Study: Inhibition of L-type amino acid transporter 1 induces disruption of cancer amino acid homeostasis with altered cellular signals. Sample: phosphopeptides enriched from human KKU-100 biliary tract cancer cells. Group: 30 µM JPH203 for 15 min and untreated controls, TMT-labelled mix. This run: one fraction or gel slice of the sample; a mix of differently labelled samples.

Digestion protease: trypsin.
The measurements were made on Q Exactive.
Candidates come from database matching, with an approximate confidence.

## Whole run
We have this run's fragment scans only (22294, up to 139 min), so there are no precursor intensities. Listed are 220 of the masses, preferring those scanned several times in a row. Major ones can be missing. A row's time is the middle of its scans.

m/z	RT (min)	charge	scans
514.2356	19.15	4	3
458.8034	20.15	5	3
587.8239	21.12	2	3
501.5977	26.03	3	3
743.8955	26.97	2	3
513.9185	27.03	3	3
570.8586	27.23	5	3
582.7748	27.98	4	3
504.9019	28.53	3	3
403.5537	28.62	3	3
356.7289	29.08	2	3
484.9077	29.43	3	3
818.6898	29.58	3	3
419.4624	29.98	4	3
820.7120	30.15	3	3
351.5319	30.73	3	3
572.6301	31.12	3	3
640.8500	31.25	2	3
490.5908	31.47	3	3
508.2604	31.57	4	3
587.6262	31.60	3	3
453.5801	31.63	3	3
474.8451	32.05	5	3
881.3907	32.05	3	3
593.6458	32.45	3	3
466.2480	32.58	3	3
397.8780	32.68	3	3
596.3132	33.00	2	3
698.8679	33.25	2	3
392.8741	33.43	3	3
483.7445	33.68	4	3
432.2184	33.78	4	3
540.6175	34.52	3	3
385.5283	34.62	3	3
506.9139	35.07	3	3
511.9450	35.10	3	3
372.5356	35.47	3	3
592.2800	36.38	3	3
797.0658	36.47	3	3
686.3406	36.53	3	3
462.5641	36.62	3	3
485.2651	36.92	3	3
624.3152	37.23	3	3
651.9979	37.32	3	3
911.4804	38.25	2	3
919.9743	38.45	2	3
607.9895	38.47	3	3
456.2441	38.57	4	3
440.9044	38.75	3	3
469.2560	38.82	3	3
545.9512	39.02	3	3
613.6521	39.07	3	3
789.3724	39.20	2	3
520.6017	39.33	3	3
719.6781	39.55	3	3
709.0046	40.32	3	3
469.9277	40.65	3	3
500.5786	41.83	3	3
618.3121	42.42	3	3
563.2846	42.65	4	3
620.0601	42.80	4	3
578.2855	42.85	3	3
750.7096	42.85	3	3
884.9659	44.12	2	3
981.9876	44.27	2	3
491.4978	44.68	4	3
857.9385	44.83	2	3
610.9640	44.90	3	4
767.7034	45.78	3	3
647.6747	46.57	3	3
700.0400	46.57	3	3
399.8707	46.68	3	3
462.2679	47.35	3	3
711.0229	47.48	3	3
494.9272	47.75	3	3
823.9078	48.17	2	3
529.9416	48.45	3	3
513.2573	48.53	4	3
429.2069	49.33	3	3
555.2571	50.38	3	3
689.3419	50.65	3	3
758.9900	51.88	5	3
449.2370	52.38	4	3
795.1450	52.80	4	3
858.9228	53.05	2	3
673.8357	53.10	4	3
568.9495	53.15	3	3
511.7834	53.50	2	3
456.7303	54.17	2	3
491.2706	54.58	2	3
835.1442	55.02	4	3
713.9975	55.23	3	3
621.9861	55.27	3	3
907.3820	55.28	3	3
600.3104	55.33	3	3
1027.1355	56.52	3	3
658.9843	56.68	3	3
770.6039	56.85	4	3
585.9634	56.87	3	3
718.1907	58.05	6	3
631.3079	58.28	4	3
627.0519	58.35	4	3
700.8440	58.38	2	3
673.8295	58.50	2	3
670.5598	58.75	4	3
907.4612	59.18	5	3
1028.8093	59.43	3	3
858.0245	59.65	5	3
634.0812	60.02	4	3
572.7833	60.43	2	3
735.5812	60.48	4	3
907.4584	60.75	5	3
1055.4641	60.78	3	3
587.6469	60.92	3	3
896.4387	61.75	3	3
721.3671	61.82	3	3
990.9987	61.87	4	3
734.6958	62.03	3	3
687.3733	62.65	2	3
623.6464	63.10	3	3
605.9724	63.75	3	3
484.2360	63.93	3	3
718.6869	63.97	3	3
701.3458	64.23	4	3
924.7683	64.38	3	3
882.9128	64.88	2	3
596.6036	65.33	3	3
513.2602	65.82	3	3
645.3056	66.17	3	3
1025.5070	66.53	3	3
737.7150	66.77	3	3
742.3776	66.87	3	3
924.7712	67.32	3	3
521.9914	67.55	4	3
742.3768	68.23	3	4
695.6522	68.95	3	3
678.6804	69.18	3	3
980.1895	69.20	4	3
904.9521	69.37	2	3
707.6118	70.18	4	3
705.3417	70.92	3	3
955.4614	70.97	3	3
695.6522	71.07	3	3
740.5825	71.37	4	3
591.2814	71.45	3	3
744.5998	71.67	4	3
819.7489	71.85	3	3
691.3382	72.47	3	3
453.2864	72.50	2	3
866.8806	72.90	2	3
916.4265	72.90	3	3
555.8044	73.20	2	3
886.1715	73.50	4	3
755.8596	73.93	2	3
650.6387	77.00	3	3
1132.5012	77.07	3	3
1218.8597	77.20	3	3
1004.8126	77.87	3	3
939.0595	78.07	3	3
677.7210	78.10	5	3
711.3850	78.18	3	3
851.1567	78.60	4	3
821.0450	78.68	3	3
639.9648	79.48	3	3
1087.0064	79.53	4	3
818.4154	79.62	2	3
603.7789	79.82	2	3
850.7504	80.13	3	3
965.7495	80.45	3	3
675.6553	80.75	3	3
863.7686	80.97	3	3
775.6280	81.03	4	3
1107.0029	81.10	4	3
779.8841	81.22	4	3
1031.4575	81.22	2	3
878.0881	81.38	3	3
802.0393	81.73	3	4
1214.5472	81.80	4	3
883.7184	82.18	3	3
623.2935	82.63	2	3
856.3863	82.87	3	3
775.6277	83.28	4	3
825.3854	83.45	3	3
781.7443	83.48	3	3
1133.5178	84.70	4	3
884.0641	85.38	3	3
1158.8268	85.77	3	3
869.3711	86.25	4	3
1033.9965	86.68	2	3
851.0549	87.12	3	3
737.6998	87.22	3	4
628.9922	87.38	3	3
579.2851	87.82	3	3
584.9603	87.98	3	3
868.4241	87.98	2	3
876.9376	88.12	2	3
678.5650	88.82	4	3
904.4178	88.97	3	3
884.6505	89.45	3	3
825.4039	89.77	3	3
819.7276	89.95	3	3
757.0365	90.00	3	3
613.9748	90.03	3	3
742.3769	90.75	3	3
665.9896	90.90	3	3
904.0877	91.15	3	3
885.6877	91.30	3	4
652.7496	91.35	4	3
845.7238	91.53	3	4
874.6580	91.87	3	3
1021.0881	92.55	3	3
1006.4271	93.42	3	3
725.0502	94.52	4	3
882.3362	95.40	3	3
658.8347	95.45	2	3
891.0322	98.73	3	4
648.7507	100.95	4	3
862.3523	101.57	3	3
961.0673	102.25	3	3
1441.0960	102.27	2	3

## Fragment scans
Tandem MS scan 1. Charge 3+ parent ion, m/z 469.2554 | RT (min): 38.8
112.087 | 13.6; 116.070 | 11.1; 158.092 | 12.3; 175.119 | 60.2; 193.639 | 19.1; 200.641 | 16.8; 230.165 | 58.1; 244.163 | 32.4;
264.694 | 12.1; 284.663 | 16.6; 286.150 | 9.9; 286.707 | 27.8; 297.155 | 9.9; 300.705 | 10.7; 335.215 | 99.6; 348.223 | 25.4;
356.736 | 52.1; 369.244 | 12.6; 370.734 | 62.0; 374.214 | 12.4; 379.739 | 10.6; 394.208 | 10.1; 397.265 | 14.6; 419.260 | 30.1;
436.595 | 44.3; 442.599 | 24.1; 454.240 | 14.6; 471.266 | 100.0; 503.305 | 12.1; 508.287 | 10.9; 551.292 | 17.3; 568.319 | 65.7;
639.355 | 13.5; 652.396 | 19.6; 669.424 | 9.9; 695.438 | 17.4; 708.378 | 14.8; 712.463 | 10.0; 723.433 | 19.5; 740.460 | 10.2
Interpreted peaks:
175.119 y1
374.214 y3
471.266 y4
568.319 y5
284.663 y5++
639.355 y6
193.639 b1++
244.163 b2++
300.705 b3++
158.092 y1-NH3
286.150 y2-NH3
454.240 y4-NH3
551.292 y5-NH3
708.378 y7-H3PO4
669.424 b4-H3PO4
335.215 b4-H3PO4++
740.460 b5-H3PO4
370.734 b5-H3PO4++
419.260 b6-H3PO4++
503.305 b8-H3PO4++
436.595 precursor-H3PO4+++
297.155 int(PAQ)
394.208 int(PPAQ)
112.087 Imm-R-NH3
Ranking:
1. [TMT6plex]-RTLS[Phospho]APPAQR (high, 99%)
Source protein: Prickle planar cell polarity protein 3 (PRICKLE3, O43900)

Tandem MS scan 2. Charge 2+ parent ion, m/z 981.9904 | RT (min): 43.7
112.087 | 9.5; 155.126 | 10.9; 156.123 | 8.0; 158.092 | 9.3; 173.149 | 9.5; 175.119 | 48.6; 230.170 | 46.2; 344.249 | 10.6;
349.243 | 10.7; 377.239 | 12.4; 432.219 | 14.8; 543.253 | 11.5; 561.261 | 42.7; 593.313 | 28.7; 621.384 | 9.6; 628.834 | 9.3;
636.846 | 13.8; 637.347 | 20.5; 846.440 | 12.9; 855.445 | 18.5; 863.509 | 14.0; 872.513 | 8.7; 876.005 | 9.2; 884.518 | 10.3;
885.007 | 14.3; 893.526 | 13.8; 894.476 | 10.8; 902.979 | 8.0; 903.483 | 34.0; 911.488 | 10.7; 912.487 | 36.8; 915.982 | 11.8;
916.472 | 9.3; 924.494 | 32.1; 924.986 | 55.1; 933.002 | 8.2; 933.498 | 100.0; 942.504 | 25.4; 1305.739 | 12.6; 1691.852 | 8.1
Interpreted peaks:
175.119 y1
432.219 y3
561.261 y4
377.239 b1
593.313 b3
158.092 y1-NH3
543.253 y4-H2O
636.846 y8-H3PO4++
349.243 a1
933.002 precursor-H3PO4++
112.087 Imm-R-NH3
230.170 tag ion
637.347 y8-H3PO4++ isotope
Ranking:
1. [TMT6plex]-FTDT[Phospho]RK[TMT6plex]DEQER (high, 99%)
Source protein: Elongation factor 2 (EEF2, P13639)

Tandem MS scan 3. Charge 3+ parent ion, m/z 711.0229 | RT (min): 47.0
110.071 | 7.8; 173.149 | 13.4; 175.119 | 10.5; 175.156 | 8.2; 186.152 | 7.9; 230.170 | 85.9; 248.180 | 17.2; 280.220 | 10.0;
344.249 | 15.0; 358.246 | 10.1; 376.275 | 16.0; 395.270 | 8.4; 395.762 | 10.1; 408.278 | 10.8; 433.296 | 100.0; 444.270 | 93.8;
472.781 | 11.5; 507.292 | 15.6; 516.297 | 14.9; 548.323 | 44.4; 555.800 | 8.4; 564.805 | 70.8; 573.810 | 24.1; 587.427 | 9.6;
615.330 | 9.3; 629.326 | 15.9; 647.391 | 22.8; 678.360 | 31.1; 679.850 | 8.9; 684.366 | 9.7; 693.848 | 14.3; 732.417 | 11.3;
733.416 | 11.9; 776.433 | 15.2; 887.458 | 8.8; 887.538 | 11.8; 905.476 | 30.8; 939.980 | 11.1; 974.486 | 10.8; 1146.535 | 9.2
Interpreted peaks:
376.275 y1
433.296 y2
548.323 y3
647.391 y4
776.433 y5
905.476 y6
587.427 b1
358.246 b3++
887.538 b5
444.270 b5++
472.781 b6++
887.458 y6-H2O
1146.535 y9-H3PO4
507.292 b7-H3PO4++
564.805 b8-H3PO4++
629.326 b9-H3PO4++
693.848 b10-H3PO4++
678.360 precursor-H3PO4+++
230.170 tag ion
Ranking:
1. [TMT6plex]-K[TMT6plex]GAGDGS[Phospho]DEEVDGK[TMT6plex] (high, 99%)
Source protein: Myosin-9 (MYH9, P35579)

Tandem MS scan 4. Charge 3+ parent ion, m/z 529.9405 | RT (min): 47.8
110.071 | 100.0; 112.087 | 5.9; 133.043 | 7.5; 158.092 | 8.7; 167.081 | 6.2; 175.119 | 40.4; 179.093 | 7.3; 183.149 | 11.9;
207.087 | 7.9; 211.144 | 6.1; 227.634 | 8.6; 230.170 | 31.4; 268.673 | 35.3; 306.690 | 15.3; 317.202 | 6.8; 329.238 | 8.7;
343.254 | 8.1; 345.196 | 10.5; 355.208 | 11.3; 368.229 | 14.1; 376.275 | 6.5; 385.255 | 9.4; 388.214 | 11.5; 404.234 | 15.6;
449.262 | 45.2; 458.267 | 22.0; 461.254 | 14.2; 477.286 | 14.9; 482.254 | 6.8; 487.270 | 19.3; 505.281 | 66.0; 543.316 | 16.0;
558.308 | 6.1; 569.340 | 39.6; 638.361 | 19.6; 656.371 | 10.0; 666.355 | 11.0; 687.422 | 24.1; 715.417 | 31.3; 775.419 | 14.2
Interpreted peaks:
175.119 y1
385.255 y3
569.340 y5
317.202 b1
404.234 b2
505.281 b3
715.417 b5
158.092 y1-NH3
368.229 y3-NH3
638.361 y6-H3PO4
775.419 y7-H3PO4
388.214 y7-H3PO4++
487.270 b3-H2O
461.254 b7-H3PO4++
477.286 a3
687.422 a5
183.149 int(PL-CO)
211.144 int(PL)
110.071 Imm-H
112.087 Imm-R-NH3
230.170 tag ion
Ranking:
1. [TMT6plex]-SSTPLHS[Phospho]PSPIR (high, 99%)
Source protein: BAG family molecular chaperone regulator 3 (BAG3, O95817)

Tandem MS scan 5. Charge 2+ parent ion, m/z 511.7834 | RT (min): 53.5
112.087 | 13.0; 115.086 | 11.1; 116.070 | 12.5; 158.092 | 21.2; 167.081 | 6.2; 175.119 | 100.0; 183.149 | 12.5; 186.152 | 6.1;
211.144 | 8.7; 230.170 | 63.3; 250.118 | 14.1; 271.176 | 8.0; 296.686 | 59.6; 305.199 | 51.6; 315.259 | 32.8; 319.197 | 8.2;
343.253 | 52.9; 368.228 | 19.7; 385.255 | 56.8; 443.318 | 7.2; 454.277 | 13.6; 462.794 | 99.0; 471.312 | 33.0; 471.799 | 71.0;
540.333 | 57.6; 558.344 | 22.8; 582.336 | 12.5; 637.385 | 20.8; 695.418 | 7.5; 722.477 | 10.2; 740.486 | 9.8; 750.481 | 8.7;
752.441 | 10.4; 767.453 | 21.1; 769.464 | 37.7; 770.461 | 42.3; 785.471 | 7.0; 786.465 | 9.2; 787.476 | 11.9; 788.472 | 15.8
Interpreted peaks:
175.119 y1
385.255 y3
343.253 b1
471.312 b3
158.092 y1-NH3
271.176 y2-NH3
368.228 y3-NH3
454.277 y4-H3PO4
582.336 y6-H3PO4
540.333 b4-H3PO4
637.385 b5-H3PO4
750.481 b6-H3PO4
315.259 a1
443.318 a3
462.794 precursor-H3PO4++
183.149 int(PI-CO)
211.144 int(PI)
112.087 Imm-R-NH3
230.170 tag ion
Ranking:
1. [TMT6plex]-LAGS[Phospho]PIR (high, 98%)
Source protein: MAP kinase-activating death domain protein (MADD, Q8WXG6)

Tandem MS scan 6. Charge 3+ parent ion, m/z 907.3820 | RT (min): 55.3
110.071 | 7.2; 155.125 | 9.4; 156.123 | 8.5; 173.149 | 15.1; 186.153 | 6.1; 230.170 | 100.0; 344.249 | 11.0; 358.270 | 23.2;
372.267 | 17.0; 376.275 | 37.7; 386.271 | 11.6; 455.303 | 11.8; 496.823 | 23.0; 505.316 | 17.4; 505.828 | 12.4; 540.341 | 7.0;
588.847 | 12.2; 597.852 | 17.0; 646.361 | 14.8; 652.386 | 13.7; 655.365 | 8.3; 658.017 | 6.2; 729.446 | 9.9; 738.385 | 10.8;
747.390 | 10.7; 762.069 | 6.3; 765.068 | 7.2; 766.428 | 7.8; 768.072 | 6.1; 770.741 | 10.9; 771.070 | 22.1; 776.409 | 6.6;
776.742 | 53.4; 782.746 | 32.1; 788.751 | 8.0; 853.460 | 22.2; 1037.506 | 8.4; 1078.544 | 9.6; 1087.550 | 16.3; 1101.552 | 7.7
Interpreted peaks:
376.275 y1
505.316 y2
652.386 y3
766.428 y4
853.460 y5
386.271 b1
372.267 b2++
1037.506 y7-H3PO4
455.303 b4-H3PO4++
230.170 tag ion
Ranking:
1. [TMT6plex]-RK[TMT6plex]PS[Phospho]T[Phospho]S[Phospho]DDS[Phospho]DSNFEK[TMT6plex] (fairly high, 85%)
2. anything else (very low, 15%)
Source protein: DNA topoisomerase 2-alpha (TOP2A, P11388)

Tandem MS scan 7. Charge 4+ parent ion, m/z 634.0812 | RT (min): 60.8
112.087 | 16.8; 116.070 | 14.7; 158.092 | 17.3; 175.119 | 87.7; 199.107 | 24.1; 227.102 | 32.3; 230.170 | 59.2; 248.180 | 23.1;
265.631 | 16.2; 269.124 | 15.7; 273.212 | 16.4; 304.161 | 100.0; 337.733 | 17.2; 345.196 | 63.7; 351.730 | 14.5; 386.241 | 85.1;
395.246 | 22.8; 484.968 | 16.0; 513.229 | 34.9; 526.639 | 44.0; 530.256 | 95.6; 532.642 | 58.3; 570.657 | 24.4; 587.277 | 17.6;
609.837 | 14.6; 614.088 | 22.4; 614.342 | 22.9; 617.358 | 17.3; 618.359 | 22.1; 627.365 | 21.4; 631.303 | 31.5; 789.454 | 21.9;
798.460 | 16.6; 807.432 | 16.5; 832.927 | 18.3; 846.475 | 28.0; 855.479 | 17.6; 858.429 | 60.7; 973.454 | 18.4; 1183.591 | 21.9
Interpreted peaks:
175.119 y1
304.161 y2
530.256 y4
265.631 y4++
631.303 y5
858.429 y7
973.454 y8
1183.591 y10
832.927 y14++
345.196 b1
351.730 b2++
158.092 y1-NH3
513.229 y4-NH3
386.241 b3-H3PO4++
789.454 b10-H3PO4++
846.475 b11-H3PO4++
199.107 int(TP)
227.102 int(EP)
112.087 Imm-R-NH3
230.170 tag ion
Ranking:
1. [TMT6plex]-DK[TMT6plex]S[Phospho]PVREPIDNLTPEER (high, 99%)
Source protein: RNA-binding protein 39 (RBM39, Q14498)

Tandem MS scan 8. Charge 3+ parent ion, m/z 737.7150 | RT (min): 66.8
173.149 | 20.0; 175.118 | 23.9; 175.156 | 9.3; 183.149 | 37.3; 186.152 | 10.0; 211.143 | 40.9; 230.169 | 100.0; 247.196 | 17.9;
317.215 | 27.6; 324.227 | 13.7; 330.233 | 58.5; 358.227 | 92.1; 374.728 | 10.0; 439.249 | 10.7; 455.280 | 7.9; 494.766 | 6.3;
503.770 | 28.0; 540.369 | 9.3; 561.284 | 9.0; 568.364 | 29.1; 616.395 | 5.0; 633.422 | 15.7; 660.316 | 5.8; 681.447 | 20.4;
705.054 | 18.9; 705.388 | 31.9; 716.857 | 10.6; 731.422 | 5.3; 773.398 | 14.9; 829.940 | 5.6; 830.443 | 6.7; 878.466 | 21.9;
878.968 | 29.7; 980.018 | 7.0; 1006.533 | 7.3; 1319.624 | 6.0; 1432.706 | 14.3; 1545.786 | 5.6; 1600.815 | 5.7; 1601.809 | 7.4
Interpreted peaks:
175.118 y1
633.422 y3
317.215 y3++
374.728 y4++
439.249 y5++
1006.533 y6
503.770 y6++
561.284 y7++
358.227 b1
455.280 b2
568.364 b3
681.447 b4
616.395 y3-NH3
731.422 y4-NH3
494.766 y6-H2O++
1319.624 y9-H3PO4
660.316 y9-H3PO4++
1432.706 y10-H3PO4
716.857 y10-H3PO4++
1545.786 y11-H3PO4
773.398 y11-H3PO4++
829.940 y12-H3PO4++
878.466 y13-H3PO4++
330.233 a1
540.369 a3
705.054 precursor-H3PO4+++
183.149 int(PL-CO)
211.143 int(PL)
324.227 int(PLL)
230.169 tag ion
705.388 precursor-H3PO4+++ isotope
830.443 y12-H3PO4++ isotope
878.968 y13-H3PO4++ isotope
Ranking:
1. [TMT6plex]-QPLLLS[Phospho]EDEEDTK[TMT6plex]R (high, 99%)
Source protein: Eukaryotic translation initiation factor 3 subunit C-like protein (EIF3CL, B5ME19) (or a close relative)

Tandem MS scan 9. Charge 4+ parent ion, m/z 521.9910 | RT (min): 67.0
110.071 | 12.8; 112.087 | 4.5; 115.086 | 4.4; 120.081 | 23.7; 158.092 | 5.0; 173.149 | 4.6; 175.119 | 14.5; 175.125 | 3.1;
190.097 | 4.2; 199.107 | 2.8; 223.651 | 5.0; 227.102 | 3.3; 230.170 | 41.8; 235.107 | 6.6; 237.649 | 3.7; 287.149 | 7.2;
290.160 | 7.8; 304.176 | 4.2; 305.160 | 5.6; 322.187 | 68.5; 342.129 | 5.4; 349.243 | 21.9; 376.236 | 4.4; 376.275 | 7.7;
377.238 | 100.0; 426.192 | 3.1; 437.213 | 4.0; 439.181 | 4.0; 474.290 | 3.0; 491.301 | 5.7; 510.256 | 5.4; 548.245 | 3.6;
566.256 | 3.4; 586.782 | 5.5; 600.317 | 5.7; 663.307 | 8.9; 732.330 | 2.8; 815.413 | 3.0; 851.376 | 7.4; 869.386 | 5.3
Interpreted peaks:
175.119 y1
322.187 y2
437.213 y3
566.256 y4
663.307 y5
377.238 b1
474.290 b2
815.413 b5
158.092 y1-NH3
304.176 y2-H2O
305.160 y2-NH3
548.245 y4-H2O
732.330 y6-H3PO4
869.386 y7-H3PO4
586.782 y9-H3PO4++
349.243 a1
199.107 int(PE-CO)
227.102 int(PE)
342.129 int(PED)
439.181 int(PPED)
110.071 Imm-H
112.087 Imm-R-NH3
120.081 Imm-F
230.170 tag ion
Ranking:
1. [TMT6plex]-FPPEDFRHS[Phospho]PEDFR (high, 99%)
Source protein: RNA-binding protein 12B (RBM12B, Q8IXT5)

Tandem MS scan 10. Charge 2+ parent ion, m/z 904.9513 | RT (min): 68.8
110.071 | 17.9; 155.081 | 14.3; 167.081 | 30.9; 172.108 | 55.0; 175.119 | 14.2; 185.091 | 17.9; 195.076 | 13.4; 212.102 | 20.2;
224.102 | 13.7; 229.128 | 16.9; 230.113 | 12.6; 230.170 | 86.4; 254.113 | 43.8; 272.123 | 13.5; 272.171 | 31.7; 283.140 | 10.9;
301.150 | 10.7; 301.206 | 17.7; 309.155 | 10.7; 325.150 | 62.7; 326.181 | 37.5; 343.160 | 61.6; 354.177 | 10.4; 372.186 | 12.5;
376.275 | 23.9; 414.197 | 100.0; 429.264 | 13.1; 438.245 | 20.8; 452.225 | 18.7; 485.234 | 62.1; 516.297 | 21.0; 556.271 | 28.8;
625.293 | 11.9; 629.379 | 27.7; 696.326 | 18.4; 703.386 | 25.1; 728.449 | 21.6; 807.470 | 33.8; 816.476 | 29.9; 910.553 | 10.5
Interpreted peaks:
175.119 y1
272.171 y2
301.206 b1
429.264 b2
516.297 b3
629.379 b4
728.449 b5
438.245 y4-H3PO4
703.386 y7-H3PO4
910.553 b7-H3PO4
230.170 tag ion
Ranking:
1. [TMT6plex]-AQSLVIS[Phospho]PPAPS[Phospho]PR (high, 99%)
Source protein: Proliferation marker protein Ki-67 (MKI67, P46013)

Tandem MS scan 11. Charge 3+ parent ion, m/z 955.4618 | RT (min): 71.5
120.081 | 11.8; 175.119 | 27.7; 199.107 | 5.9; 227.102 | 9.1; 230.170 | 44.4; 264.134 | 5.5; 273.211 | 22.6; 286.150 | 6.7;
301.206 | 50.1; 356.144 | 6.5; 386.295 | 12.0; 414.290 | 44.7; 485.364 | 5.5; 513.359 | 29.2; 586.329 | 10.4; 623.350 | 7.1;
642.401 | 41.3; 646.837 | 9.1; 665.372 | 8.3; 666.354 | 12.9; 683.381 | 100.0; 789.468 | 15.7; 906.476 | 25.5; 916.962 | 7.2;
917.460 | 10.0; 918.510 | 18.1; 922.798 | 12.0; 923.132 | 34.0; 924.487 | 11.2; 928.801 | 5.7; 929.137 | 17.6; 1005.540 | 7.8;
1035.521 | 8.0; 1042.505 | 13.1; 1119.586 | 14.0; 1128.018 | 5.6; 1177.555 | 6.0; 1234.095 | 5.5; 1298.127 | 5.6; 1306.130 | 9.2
Interpreted peaks:
175.119 y1
586.329 y5
683.381 y6
301.206 b1
414.290 b2
513.359 b3
642.401 b4
789.468 b5
918.510 b6
1005.540 b7
1119.586 b8
286.150 y2-NH3
665.372 y6-H2O
666.354 y6-NH3
906.476 y9-H3PO4
1035.521 y10-H3PO4
646.837 y12-H3PO4++
1042.505 b17-H3PO4++
273.211 a1
386.295 a2
485.364 a3
922.798 precursor-H3PO4+++
199.107 int(PE-CO)
227.102 int(PE)
356.144 int(PEE)
120.081 Imm-F
230.170 tag ion
923.132 precursor-H3PO4+++ isotope
Ranking:
1. [TMT6plex]-ALVEFESNPEETREPGS[Phospho]PPSVQR (fairly high, 95%)
Source protein: Coiled-coil domain-containing protein 86 (CCDC86, Q9H6F5)

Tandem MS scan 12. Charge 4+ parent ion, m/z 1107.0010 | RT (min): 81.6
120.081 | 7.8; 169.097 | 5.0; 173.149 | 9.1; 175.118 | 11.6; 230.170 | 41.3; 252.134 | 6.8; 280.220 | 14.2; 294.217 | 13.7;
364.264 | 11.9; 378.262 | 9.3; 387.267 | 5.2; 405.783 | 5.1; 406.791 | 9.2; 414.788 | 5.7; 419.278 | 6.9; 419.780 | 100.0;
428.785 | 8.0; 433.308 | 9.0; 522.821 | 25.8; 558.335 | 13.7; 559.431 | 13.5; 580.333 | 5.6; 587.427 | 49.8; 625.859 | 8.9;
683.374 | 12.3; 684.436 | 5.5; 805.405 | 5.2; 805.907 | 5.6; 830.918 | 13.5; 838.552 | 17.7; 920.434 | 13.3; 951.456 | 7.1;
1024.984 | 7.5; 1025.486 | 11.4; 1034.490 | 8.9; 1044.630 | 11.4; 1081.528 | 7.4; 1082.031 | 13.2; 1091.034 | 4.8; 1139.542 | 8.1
Interpreted peaks:
175.118 y1
558.335 y5
1044.630 y7
522.821 y7++
580.333 y8++
830.918 y12++
587.427 b1
294.217 b1++
378.262 b3++
951.456 y15-H3PO4++
1024.984 y16-H3PO4++
1081.528 y17-H3PO4++
838.552 b4-H3PO4
419.780 b4-H3PO4++
625.859 b8-H3PO4++
683.374 b9-H3PO4++
805.405 b11-H3PO4++
920.434 b13-H3PO4++
1034.490 b15-H3PO4++
1091.034 b16-H3PO4++
559.431 a1
169.097 int(PA)
120.081 Imm-F
230.170 tag ion
805.907 b11-H3PO4++ isotope
1025.486 y16-H3PO4++ isotope
1082.031 y17-H3PO4++ isotope
Ranking:
1. [TMT6plex]-K[TMT6plex]PAT[Phospho]PAEDDEDDDIDLFGS[Phospho]DNEEEDK[TMT6plex]EAAQLR (fairly high, 90%)
Source protein: Elongation factor 1-delta (EEF1D, P29692)

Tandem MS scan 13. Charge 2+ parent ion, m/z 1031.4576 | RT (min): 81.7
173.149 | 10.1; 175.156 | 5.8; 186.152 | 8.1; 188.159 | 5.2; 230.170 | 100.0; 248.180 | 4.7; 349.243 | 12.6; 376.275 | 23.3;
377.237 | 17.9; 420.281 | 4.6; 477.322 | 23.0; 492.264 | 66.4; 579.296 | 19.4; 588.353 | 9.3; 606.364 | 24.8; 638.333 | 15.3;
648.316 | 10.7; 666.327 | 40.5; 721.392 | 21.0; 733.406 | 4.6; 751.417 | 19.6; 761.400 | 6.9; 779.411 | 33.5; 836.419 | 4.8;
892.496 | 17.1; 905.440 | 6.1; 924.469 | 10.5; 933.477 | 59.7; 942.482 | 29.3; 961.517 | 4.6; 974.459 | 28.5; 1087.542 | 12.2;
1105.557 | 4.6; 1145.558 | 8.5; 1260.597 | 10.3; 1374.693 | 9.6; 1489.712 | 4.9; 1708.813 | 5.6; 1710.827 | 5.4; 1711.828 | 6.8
Interpreted peaks:
376.275 y1
477.322 y2
606.364 y3
721.392 y4
836.419 y5
377.237 b1
492.264 b2
579.296 b3
666.327 b4
779.411 b5
892.496 b6
588.353 y3-H2O
905.440 y6-H3PO4
648.316 b4-H2O
761.400 b5-H2O
961.517 b7-H3PO4
349.243 a1
638.333 a4
751.417 a5
230.170 tag ion
Ranking:
1. [TMT6plex]-FDSSLLS[Phospho]S[Phospho]DDETK[TMT6plex] (high, 99%)
Source protein: DNA excision repair protein ERCC-5 (ERCC5, P28715)

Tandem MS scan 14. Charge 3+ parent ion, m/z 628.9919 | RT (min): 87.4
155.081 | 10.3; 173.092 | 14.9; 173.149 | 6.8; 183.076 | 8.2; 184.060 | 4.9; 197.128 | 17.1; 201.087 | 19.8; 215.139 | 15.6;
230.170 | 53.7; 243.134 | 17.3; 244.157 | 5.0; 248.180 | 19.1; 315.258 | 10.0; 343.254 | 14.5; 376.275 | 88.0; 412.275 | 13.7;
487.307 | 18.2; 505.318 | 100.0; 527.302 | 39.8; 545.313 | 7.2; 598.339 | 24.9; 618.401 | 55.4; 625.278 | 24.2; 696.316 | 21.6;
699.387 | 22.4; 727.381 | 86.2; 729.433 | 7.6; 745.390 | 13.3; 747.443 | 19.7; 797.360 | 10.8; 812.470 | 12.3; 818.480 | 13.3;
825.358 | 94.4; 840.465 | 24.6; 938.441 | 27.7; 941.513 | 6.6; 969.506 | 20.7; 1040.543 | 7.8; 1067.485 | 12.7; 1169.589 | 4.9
Interpreted peaks:
376.275 y1
505.318 y2
618.401 y3
747.443 y4
818.480 y5
343.254 b1
625.278 b3
696.316 b4
825.358 b5
938.441 b6
1067.485 b7
487.307 y2-H2O
244.157 y2-H2O++
729.433 y4-H2O
412.275 b2-H3PO4
527.302 b3-H3PO4
598.339 b4-H3PO4
727.381 b5-H3PO4
840.465 b6-H3PO4
969.506 b7-H3PO4
1040.543 b8-H3PO4
1169.589 b9-H3PO4
315.258 a1
797.360 a5
173.092 int(AE-CO)
183.076 int(AE-H2O)
201.087 int(AE)
215.139 int(EL-CO)
243.134 int(EL)
230.170 tag ion
Ranking:
1. [TMT6plex]-IS[Phospho]DAELEAELEK[TMT6plex] (high, 99%)
Source protein: Charged multivesicular body protein 7 (CHMP7, Q8WUX9)

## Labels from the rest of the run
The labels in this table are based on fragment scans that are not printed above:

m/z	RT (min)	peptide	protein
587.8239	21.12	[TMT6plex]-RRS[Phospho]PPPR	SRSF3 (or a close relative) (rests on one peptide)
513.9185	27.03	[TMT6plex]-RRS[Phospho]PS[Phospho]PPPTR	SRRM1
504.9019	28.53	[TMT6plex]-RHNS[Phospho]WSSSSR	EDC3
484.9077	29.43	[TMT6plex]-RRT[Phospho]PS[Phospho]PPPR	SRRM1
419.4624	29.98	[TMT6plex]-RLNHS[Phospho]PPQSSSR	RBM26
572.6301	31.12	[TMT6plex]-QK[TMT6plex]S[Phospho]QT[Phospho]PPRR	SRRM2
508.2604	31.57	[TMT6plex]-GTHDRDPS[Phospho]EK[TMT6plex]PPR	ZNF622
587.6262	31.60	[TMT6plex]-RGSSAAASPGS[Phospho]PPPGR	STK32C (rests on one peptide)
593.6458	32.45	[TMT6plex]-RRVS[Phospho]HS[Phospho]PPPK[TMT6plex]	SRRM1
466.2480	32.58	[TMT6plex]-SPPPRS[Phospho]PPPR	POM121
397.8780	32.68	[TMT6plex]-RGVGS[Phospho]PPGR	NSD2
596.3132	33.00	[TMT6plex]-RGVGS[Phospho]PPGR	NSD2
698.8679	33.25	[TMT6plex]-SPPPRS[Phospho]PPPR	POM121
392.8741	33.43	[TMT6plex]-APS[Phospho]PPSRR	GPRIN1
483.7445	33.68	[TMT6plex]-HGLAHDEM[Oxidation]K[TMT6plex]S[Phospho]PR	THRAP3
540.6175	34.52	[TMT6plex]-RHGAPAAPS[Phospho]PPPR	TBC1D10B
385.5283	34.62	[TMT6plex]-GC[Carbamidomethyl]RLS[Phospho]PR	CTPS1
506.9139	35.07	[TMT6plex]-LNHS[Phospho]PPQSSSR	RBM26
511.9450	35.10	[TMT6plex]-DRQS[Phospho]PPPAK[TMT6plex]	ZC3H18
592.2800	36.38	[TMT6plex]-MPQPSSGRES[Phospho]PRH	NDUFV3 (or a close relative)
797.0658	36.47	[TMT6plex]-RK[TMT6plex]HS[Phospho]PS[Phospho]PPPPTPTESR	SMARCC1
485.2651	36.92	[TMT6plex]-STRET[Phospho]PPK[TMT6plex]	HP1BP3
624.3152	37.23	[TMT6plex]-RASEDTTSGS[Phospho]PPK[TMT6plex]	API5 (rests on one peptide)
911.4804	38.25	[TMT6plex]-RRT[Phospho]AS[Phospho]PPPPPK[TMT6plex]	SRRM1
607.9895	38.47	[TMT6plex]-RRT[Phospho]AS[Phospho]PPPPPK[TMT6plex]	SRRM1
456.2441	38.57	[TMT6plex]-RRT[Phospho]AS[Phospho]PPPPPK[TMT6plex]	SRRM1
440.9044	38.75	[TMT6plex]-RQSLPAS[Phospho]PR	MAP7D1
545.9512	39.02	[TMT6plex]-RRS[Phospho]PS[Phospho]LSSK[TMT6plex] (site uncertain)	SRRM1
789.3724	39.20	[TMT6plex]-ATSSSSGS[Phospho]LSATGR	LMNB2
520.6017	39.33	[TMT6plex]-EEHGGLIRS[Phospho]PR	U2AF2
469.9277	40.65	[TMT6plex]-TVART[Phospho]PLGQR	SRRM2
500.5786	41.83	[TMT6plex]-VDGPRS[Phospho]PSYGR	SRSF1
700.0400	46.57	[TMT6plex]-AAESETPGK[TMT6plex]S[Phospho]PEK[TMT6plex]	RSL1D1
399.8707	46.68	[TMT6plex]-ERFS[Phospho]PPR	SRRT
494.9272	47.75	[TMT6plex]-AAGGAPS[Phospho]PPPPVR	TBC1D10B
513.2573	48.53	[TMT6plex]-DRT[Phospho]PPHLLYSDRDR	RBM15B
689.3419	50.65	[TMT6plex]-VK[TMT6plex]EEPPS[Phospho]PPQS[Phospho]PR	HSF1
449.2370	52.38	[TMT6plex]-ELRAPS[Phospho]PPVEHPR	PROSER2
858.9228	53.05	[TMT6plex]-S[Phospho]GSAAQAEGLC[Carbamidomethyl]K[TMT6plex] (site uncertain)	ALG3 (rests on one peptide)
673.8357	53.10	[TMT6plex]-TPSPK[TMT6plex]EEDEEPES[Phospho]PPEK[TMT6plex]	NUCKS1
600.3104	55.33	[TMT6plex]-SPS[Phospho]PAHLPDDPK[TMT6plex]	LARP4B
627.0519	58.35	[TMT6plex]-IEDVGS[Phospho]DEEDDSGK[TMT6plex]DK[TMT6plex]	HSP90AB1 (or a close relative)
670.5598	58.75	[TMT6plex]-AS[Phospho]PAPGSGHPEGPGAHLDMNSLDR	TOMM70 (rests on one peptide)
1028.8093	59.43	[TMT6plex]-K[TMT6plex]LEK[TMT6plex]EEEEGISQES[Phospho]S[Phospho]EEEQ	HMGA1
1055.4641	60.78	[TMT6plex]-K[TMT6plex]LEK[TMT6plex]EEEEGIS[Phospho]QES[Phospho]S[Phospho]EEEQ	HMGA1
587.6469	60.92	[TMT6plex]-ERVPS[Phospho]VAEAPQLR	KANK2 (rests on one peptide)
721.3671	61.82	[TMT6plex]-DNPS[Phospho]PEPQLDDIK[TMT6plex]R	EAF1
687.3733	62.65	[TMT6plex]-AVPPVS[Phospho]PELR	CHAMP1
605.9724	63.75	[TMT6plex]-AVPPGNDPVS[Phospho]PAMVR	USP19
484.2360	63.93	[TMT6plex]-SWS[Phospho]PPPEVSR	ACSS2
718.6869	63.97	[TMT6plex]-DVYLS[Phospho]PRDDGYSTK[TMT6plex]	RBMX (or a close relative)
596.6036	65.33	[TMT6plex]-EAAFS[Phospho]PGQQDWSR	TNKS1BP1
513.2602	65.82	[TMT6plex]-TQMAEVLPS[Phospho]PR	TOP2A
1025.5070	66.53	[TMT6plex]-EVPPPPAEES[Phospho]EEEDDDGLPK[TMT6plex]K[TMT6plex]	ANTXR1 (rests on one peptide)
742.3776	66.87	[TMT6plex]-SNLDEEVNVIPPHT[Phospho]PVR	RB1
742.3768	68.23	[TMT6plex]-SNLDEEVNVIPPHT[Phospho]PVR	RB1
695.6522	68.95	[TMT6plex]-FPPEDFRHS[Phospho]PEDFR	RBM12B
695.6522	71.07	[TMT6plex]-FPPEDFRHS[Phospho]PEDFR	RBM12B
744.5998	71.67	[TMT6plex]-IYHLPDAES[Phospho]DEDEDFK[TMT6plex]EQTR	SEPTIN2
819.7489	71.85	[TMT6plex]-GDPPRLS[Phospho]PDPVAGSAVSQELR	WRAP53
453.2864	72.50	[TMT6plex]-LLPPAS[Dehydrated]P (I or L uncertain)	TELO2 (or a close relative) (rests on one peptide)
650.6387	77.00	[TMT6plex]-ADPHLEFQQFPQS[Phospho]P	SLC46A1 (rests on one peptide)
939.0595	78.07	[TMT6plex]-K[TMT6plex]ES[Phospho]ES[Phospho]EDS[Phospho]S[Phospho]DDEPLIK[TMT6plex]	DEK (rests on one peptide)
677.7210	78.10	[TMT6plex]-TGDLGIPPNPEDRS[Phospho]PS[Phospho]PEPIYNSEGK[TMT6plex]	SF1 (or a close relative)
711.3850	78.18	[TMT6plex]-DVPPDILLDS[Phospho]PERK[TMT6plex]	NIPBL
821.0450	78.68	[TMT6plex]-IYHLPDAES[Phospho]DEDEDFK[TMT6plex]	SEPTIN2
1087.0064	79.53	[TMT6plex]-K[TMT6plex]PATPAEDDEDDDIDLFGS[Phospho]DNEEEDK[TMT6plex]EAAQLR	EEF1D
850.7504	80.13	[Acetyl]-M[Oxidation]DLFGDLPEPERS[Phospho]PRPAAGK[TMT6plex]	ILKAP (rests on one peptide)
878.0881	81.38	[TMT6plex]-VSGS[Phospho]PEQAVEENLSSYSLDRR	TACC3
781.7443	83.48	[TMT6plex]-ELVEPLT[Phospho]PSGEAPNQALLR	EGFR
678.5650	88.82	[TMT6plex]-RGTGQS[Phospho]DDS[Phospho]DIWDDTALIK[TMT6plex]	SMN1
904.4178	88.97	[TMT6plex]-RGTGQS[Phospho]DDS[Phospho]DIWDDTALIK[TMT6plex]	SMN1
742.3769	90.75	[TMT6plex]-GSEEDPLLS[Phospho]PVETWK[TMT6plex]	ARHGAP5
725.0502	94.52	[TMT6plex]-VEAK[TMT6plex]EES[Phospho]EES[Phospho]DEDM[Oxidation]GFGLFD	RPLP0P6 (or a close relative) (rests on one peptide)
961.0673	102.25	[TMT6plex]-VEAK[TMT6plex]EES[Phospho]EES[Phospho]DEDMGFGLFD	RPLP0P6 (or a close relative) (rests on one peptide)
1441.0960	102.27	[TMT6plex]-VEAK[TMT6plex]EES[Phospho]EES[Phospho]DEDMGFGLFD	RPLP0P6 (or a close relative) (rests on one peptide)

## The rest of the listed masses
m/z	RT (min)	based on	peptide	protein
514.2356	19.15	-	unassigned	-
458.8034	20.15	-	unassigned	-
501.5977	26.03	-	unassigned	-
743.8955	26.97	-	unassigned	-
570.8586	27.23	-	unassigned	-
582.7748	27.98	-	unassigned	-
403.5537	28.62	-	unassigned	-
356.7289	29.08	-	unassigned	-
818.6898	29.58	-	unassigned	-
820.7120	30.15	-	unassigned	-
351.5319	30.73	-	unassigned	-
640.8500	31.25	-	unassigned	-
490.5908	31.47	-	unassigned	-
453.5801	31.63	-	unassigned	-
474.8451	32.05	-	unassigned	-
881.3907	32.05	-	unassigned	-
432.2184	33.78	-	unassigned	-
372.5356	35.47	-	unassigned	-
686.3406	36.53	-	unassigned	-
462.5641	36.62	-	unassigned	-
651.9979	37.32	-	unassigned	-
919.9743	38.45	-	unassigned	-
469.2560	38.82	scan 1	[TMT6plex]-RTLS[Phospho]APPAQR	PRICKLE3
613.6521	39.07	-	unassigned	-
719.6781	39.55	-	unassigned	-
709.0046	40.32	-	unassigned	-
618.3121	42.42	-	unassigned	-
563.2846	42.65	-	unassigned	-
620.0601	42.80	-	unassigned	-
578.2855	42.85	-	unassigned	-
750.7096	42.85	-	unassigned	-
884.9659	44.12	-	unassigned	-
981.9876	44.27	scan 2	[TMT6plex]-FTDT[Phospho]RK[TMT6plex]DEQER	EEF2
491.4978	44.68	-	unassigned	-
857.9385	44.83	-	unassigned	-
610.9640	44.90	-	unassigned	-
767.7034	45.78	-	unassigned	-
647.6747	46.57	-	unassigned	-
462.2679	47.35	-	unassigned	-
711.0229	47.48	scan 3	[TMT6plex]-K[TMT6plex]GAGDGS[Phospho]DEEVDGK[TMT6plex]	MYH9
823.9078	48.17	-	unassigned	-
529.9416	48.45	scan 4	[TMT6plex]-SSTPLHS[Phospho]PSPIR	BAG3
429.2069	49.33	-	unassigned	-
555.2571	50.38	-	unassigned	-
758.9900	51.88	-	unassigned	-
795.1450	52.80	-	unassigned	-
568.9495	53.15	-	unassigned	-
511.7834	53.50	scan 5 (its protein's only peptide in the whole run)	[TMT6plex]-LAGS[Phospho]PIR	MADD (rests on one peptide)
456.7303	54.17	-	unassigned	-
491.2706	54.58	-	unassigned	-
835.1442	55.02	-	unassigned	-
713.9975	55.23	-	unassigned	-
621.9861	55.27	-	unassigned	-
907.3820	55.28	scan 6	[TMT6plex]-RK[TMT6plex]PS[Phospho]T[Phospho]S[Phospho]DDS[Phospho]DSNFEK[TMT6plex]	TOP2A
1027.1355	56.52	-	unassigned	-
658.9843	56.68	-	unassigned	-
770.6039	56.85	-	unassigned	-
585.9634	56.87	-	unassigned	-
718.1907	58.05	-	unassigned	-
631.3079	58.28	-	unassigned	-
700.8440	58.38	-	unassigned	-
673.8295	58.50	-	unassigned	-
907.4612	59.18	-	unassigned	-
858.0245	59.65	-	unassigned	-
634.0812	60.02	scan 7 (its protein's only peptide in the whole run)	[TMT6plex]-DK[TMT6plex]S[Phospho]PVREPIDNLTPEER	RBM39 (rests on one peptide)
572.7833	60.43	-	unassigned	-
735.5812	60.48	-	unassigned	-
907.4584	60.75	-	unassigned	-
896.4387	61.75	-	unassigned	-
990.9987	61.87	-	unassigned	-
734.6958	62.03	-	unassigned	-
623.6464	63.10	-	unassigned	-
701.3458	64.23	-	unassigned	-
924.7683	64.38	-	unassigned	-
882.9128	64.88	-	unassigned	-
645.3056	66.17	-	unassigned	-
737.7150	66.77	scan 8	[TMT6plex]-QPLLLS[Phospho]EDEEDTK[TMT6plex]R	EIF3CL (or a close relative)
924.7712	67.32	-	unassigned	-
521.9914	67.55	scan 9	[TMT6plex]-FPPEDFRHS[Phospho]PEDFR	RBM12B
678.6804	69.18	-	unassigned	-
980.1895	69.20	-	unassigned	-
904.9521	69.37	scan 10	[TMT6plex]-AQSLVIS[Phospho]PPAPS[Phospho]PR	MKI67
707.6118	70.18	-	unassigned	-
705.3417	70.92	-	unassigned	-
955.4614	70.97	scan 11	[TMT6plex]-ALVEFESNPEETREPGS[Phospho]PPSVQR	CCDC86
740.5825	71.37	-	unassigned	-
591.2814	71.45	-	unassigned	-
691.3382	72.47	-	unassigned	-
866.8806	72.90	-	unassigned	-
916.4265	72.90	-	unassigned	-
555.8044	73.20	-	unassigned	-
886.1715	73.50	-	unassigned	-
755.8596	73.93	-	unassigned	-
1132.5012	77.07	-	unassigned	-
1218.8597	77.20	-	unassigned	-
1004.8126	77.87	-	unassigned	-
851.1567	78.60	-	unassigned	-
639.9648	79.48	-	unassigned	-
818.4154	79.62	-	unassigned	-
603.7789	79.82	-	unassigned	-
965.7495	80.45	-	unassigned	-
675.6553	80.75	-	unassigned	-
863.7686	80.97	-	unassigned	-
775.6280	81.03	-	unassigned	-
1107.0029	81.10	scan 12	[TMT6plex]-K[TMT6plex]PAT[Phospho]PAEDDEDDDIDLFGS[Phospho]DNEEEDK[TMT6plex]EAAQLR	EEF1D
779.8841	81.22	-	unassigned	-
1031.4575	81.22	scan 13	[TMT6plex]-FDSSLLS[Phospho]S[Phospho]DDETK[TMT6plex]	ERCC5
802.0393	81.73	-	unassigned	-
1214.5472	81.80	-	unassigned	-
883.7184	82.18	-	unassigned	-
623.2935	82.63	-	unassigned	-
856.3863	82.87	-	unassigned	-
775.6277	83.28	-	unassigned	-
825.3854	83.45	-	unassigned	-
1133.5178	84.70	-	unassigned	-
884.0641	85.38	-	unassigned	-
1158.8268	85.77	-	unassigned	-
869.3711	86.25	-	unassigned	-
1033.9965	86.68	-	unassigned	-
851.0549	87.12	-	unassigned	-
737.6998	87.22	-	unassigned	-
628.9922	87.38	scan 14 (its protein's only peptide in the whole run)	[TMT6plex]-IS[Phospho]DAELEAELEK[TMT6plex]	CHMP7 (rests on one peptide)
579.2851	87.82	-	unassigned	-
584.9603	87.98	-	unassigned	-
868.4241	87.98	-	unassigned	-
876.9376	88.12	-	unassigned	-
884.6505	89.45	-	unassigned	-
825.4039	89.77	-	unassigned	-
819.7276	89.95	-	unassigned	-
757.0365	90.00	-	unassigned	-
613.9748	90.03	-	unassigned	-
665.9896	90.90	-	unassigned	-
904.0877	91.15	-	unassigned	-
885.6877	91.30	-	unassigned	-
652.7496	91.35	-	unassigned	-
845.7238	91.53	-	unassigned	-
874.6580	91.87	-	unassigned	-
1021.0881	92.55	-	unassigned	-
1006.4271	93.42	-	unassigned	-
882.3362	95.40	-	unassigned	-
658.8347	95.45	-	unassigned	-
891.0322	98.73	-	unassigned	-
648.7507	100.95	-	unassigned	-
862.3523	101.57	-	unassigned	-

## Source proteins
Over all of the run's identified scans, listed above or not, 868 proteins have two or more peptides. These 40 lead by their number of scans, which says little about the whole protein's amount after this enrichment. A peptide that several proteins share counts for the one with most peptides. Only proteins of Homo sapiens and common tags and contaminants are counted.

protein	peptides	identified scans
Serine/arginine repetitive matrix protein 2 (SRRM2, Q9UQ35)	91	301
Serine/arginine repetitive matrix protein 1 (SRRM1, Q8IYB3)	35	182
Large ribosomal subunit protein P2 (RPLP2, P05387)	3	102
Nucleophosmin (NPM1, P06748)	12	98
Keratin, type II cytoskeletal 8 (KRT8, P05787)	14	56
Nuclear ubiquitous casein and cyclin-dependent kinase substrate 1 (NUCKS1, Q9H1E3)	10	54
Elongation factor 1-delta (EEF1D, P29692)	9	54
Microtubule-associated protein 4 (MAP4, P27816)	5	49
Prelamin-A/C (LMNA, P02545)	10	46
Apoptotic chromatin condensation inducer in the nucleus (ACIN1, Q9UKV3)	11	44
Histone H1.4 (H1-4, P10412)	3	43
Bcl-2-associated transcription factor 1 (BCLAF1, Q9NYF8)	14	41
Neuroblast differentiation-associated protein AHNAK (AHNAK, Q09666)	15	38
Calcium-regulated heat-stable protein 1 (CARHSP1, Q9Y2V2)	5	38
Isoform 4 of Splicing factor 1 (SF1, Q15637-4) (or a close relative)	3	38
Lamina-associated polypeptide 2, isoforms beta/gamma (TMPO, P42167)	5	37
TP53-binding protein 1 (TP53BP1, Q12888)	18	36
Heat shock protein HSP 90-beta (HSP90AB1, P08238) (or a close relative)	2	35
La-related protein 1 (LARP1, Q6PKG0)	10	32
Microtubule-associated protein 1B (MAP1B, P46821)	14	31
Sequestosome-1 (SQSTM1, Q13501)	8	29
RNA-binding motif protein, X chromosome (RBMX, P38159)	6	29
Zinc finger CCCH domain-containing protein 13 (ZC3H13, Q5T200)	13	28
Thyroid hormone receptor-associated protein 3 (THRAP3, Q9Y2W1)	11	27
TBC1 domain family member 10B (TBC1D10B, Q4KMP7)	9	27
Actin filament-associated protein 1 (AFAP1, Q8N556)	3	27
Nuclear receptor corepressor 2 (NCOR2, Q9Y618)	11	26
DNA topoisomerase 2-alpha (TOP2A, P11388)	8	26
Coiled-coil domain-containing protein 86 (CCDC86, Q9H6F5)	6	26
Hepatoma-derived growth factor (HDGF, P51858)	6	26
Forkhead box protein K1 (FOXK1, P85037)	5	26
Heat shock protein HSP 90-alpha (HSP90AA1, P07900)	9	24
Ras GTPase-activating protein-binding protein 1 (G3BP1, Q13283)	3	24
RNA-binding protein 14 (RBM14, Q96PK6)	3	24
Zinc finger protein 318 (ZNF318, Q5VUA4)	9	22
182 kDa tankyrase-1-binding protein (TNKS1BP1, Q9C0C2)	10	20
MAP7 domain-containing protein 1 (MAP7D1, Q3KQU3)	8	20
Plectin (PLEC, Q15149)	5	20
Cyclin-dependent kinase 12 (CDK12, Q9NYV4)	10	19
Protein PRRC2A (PRRC2A, P48634)	8	19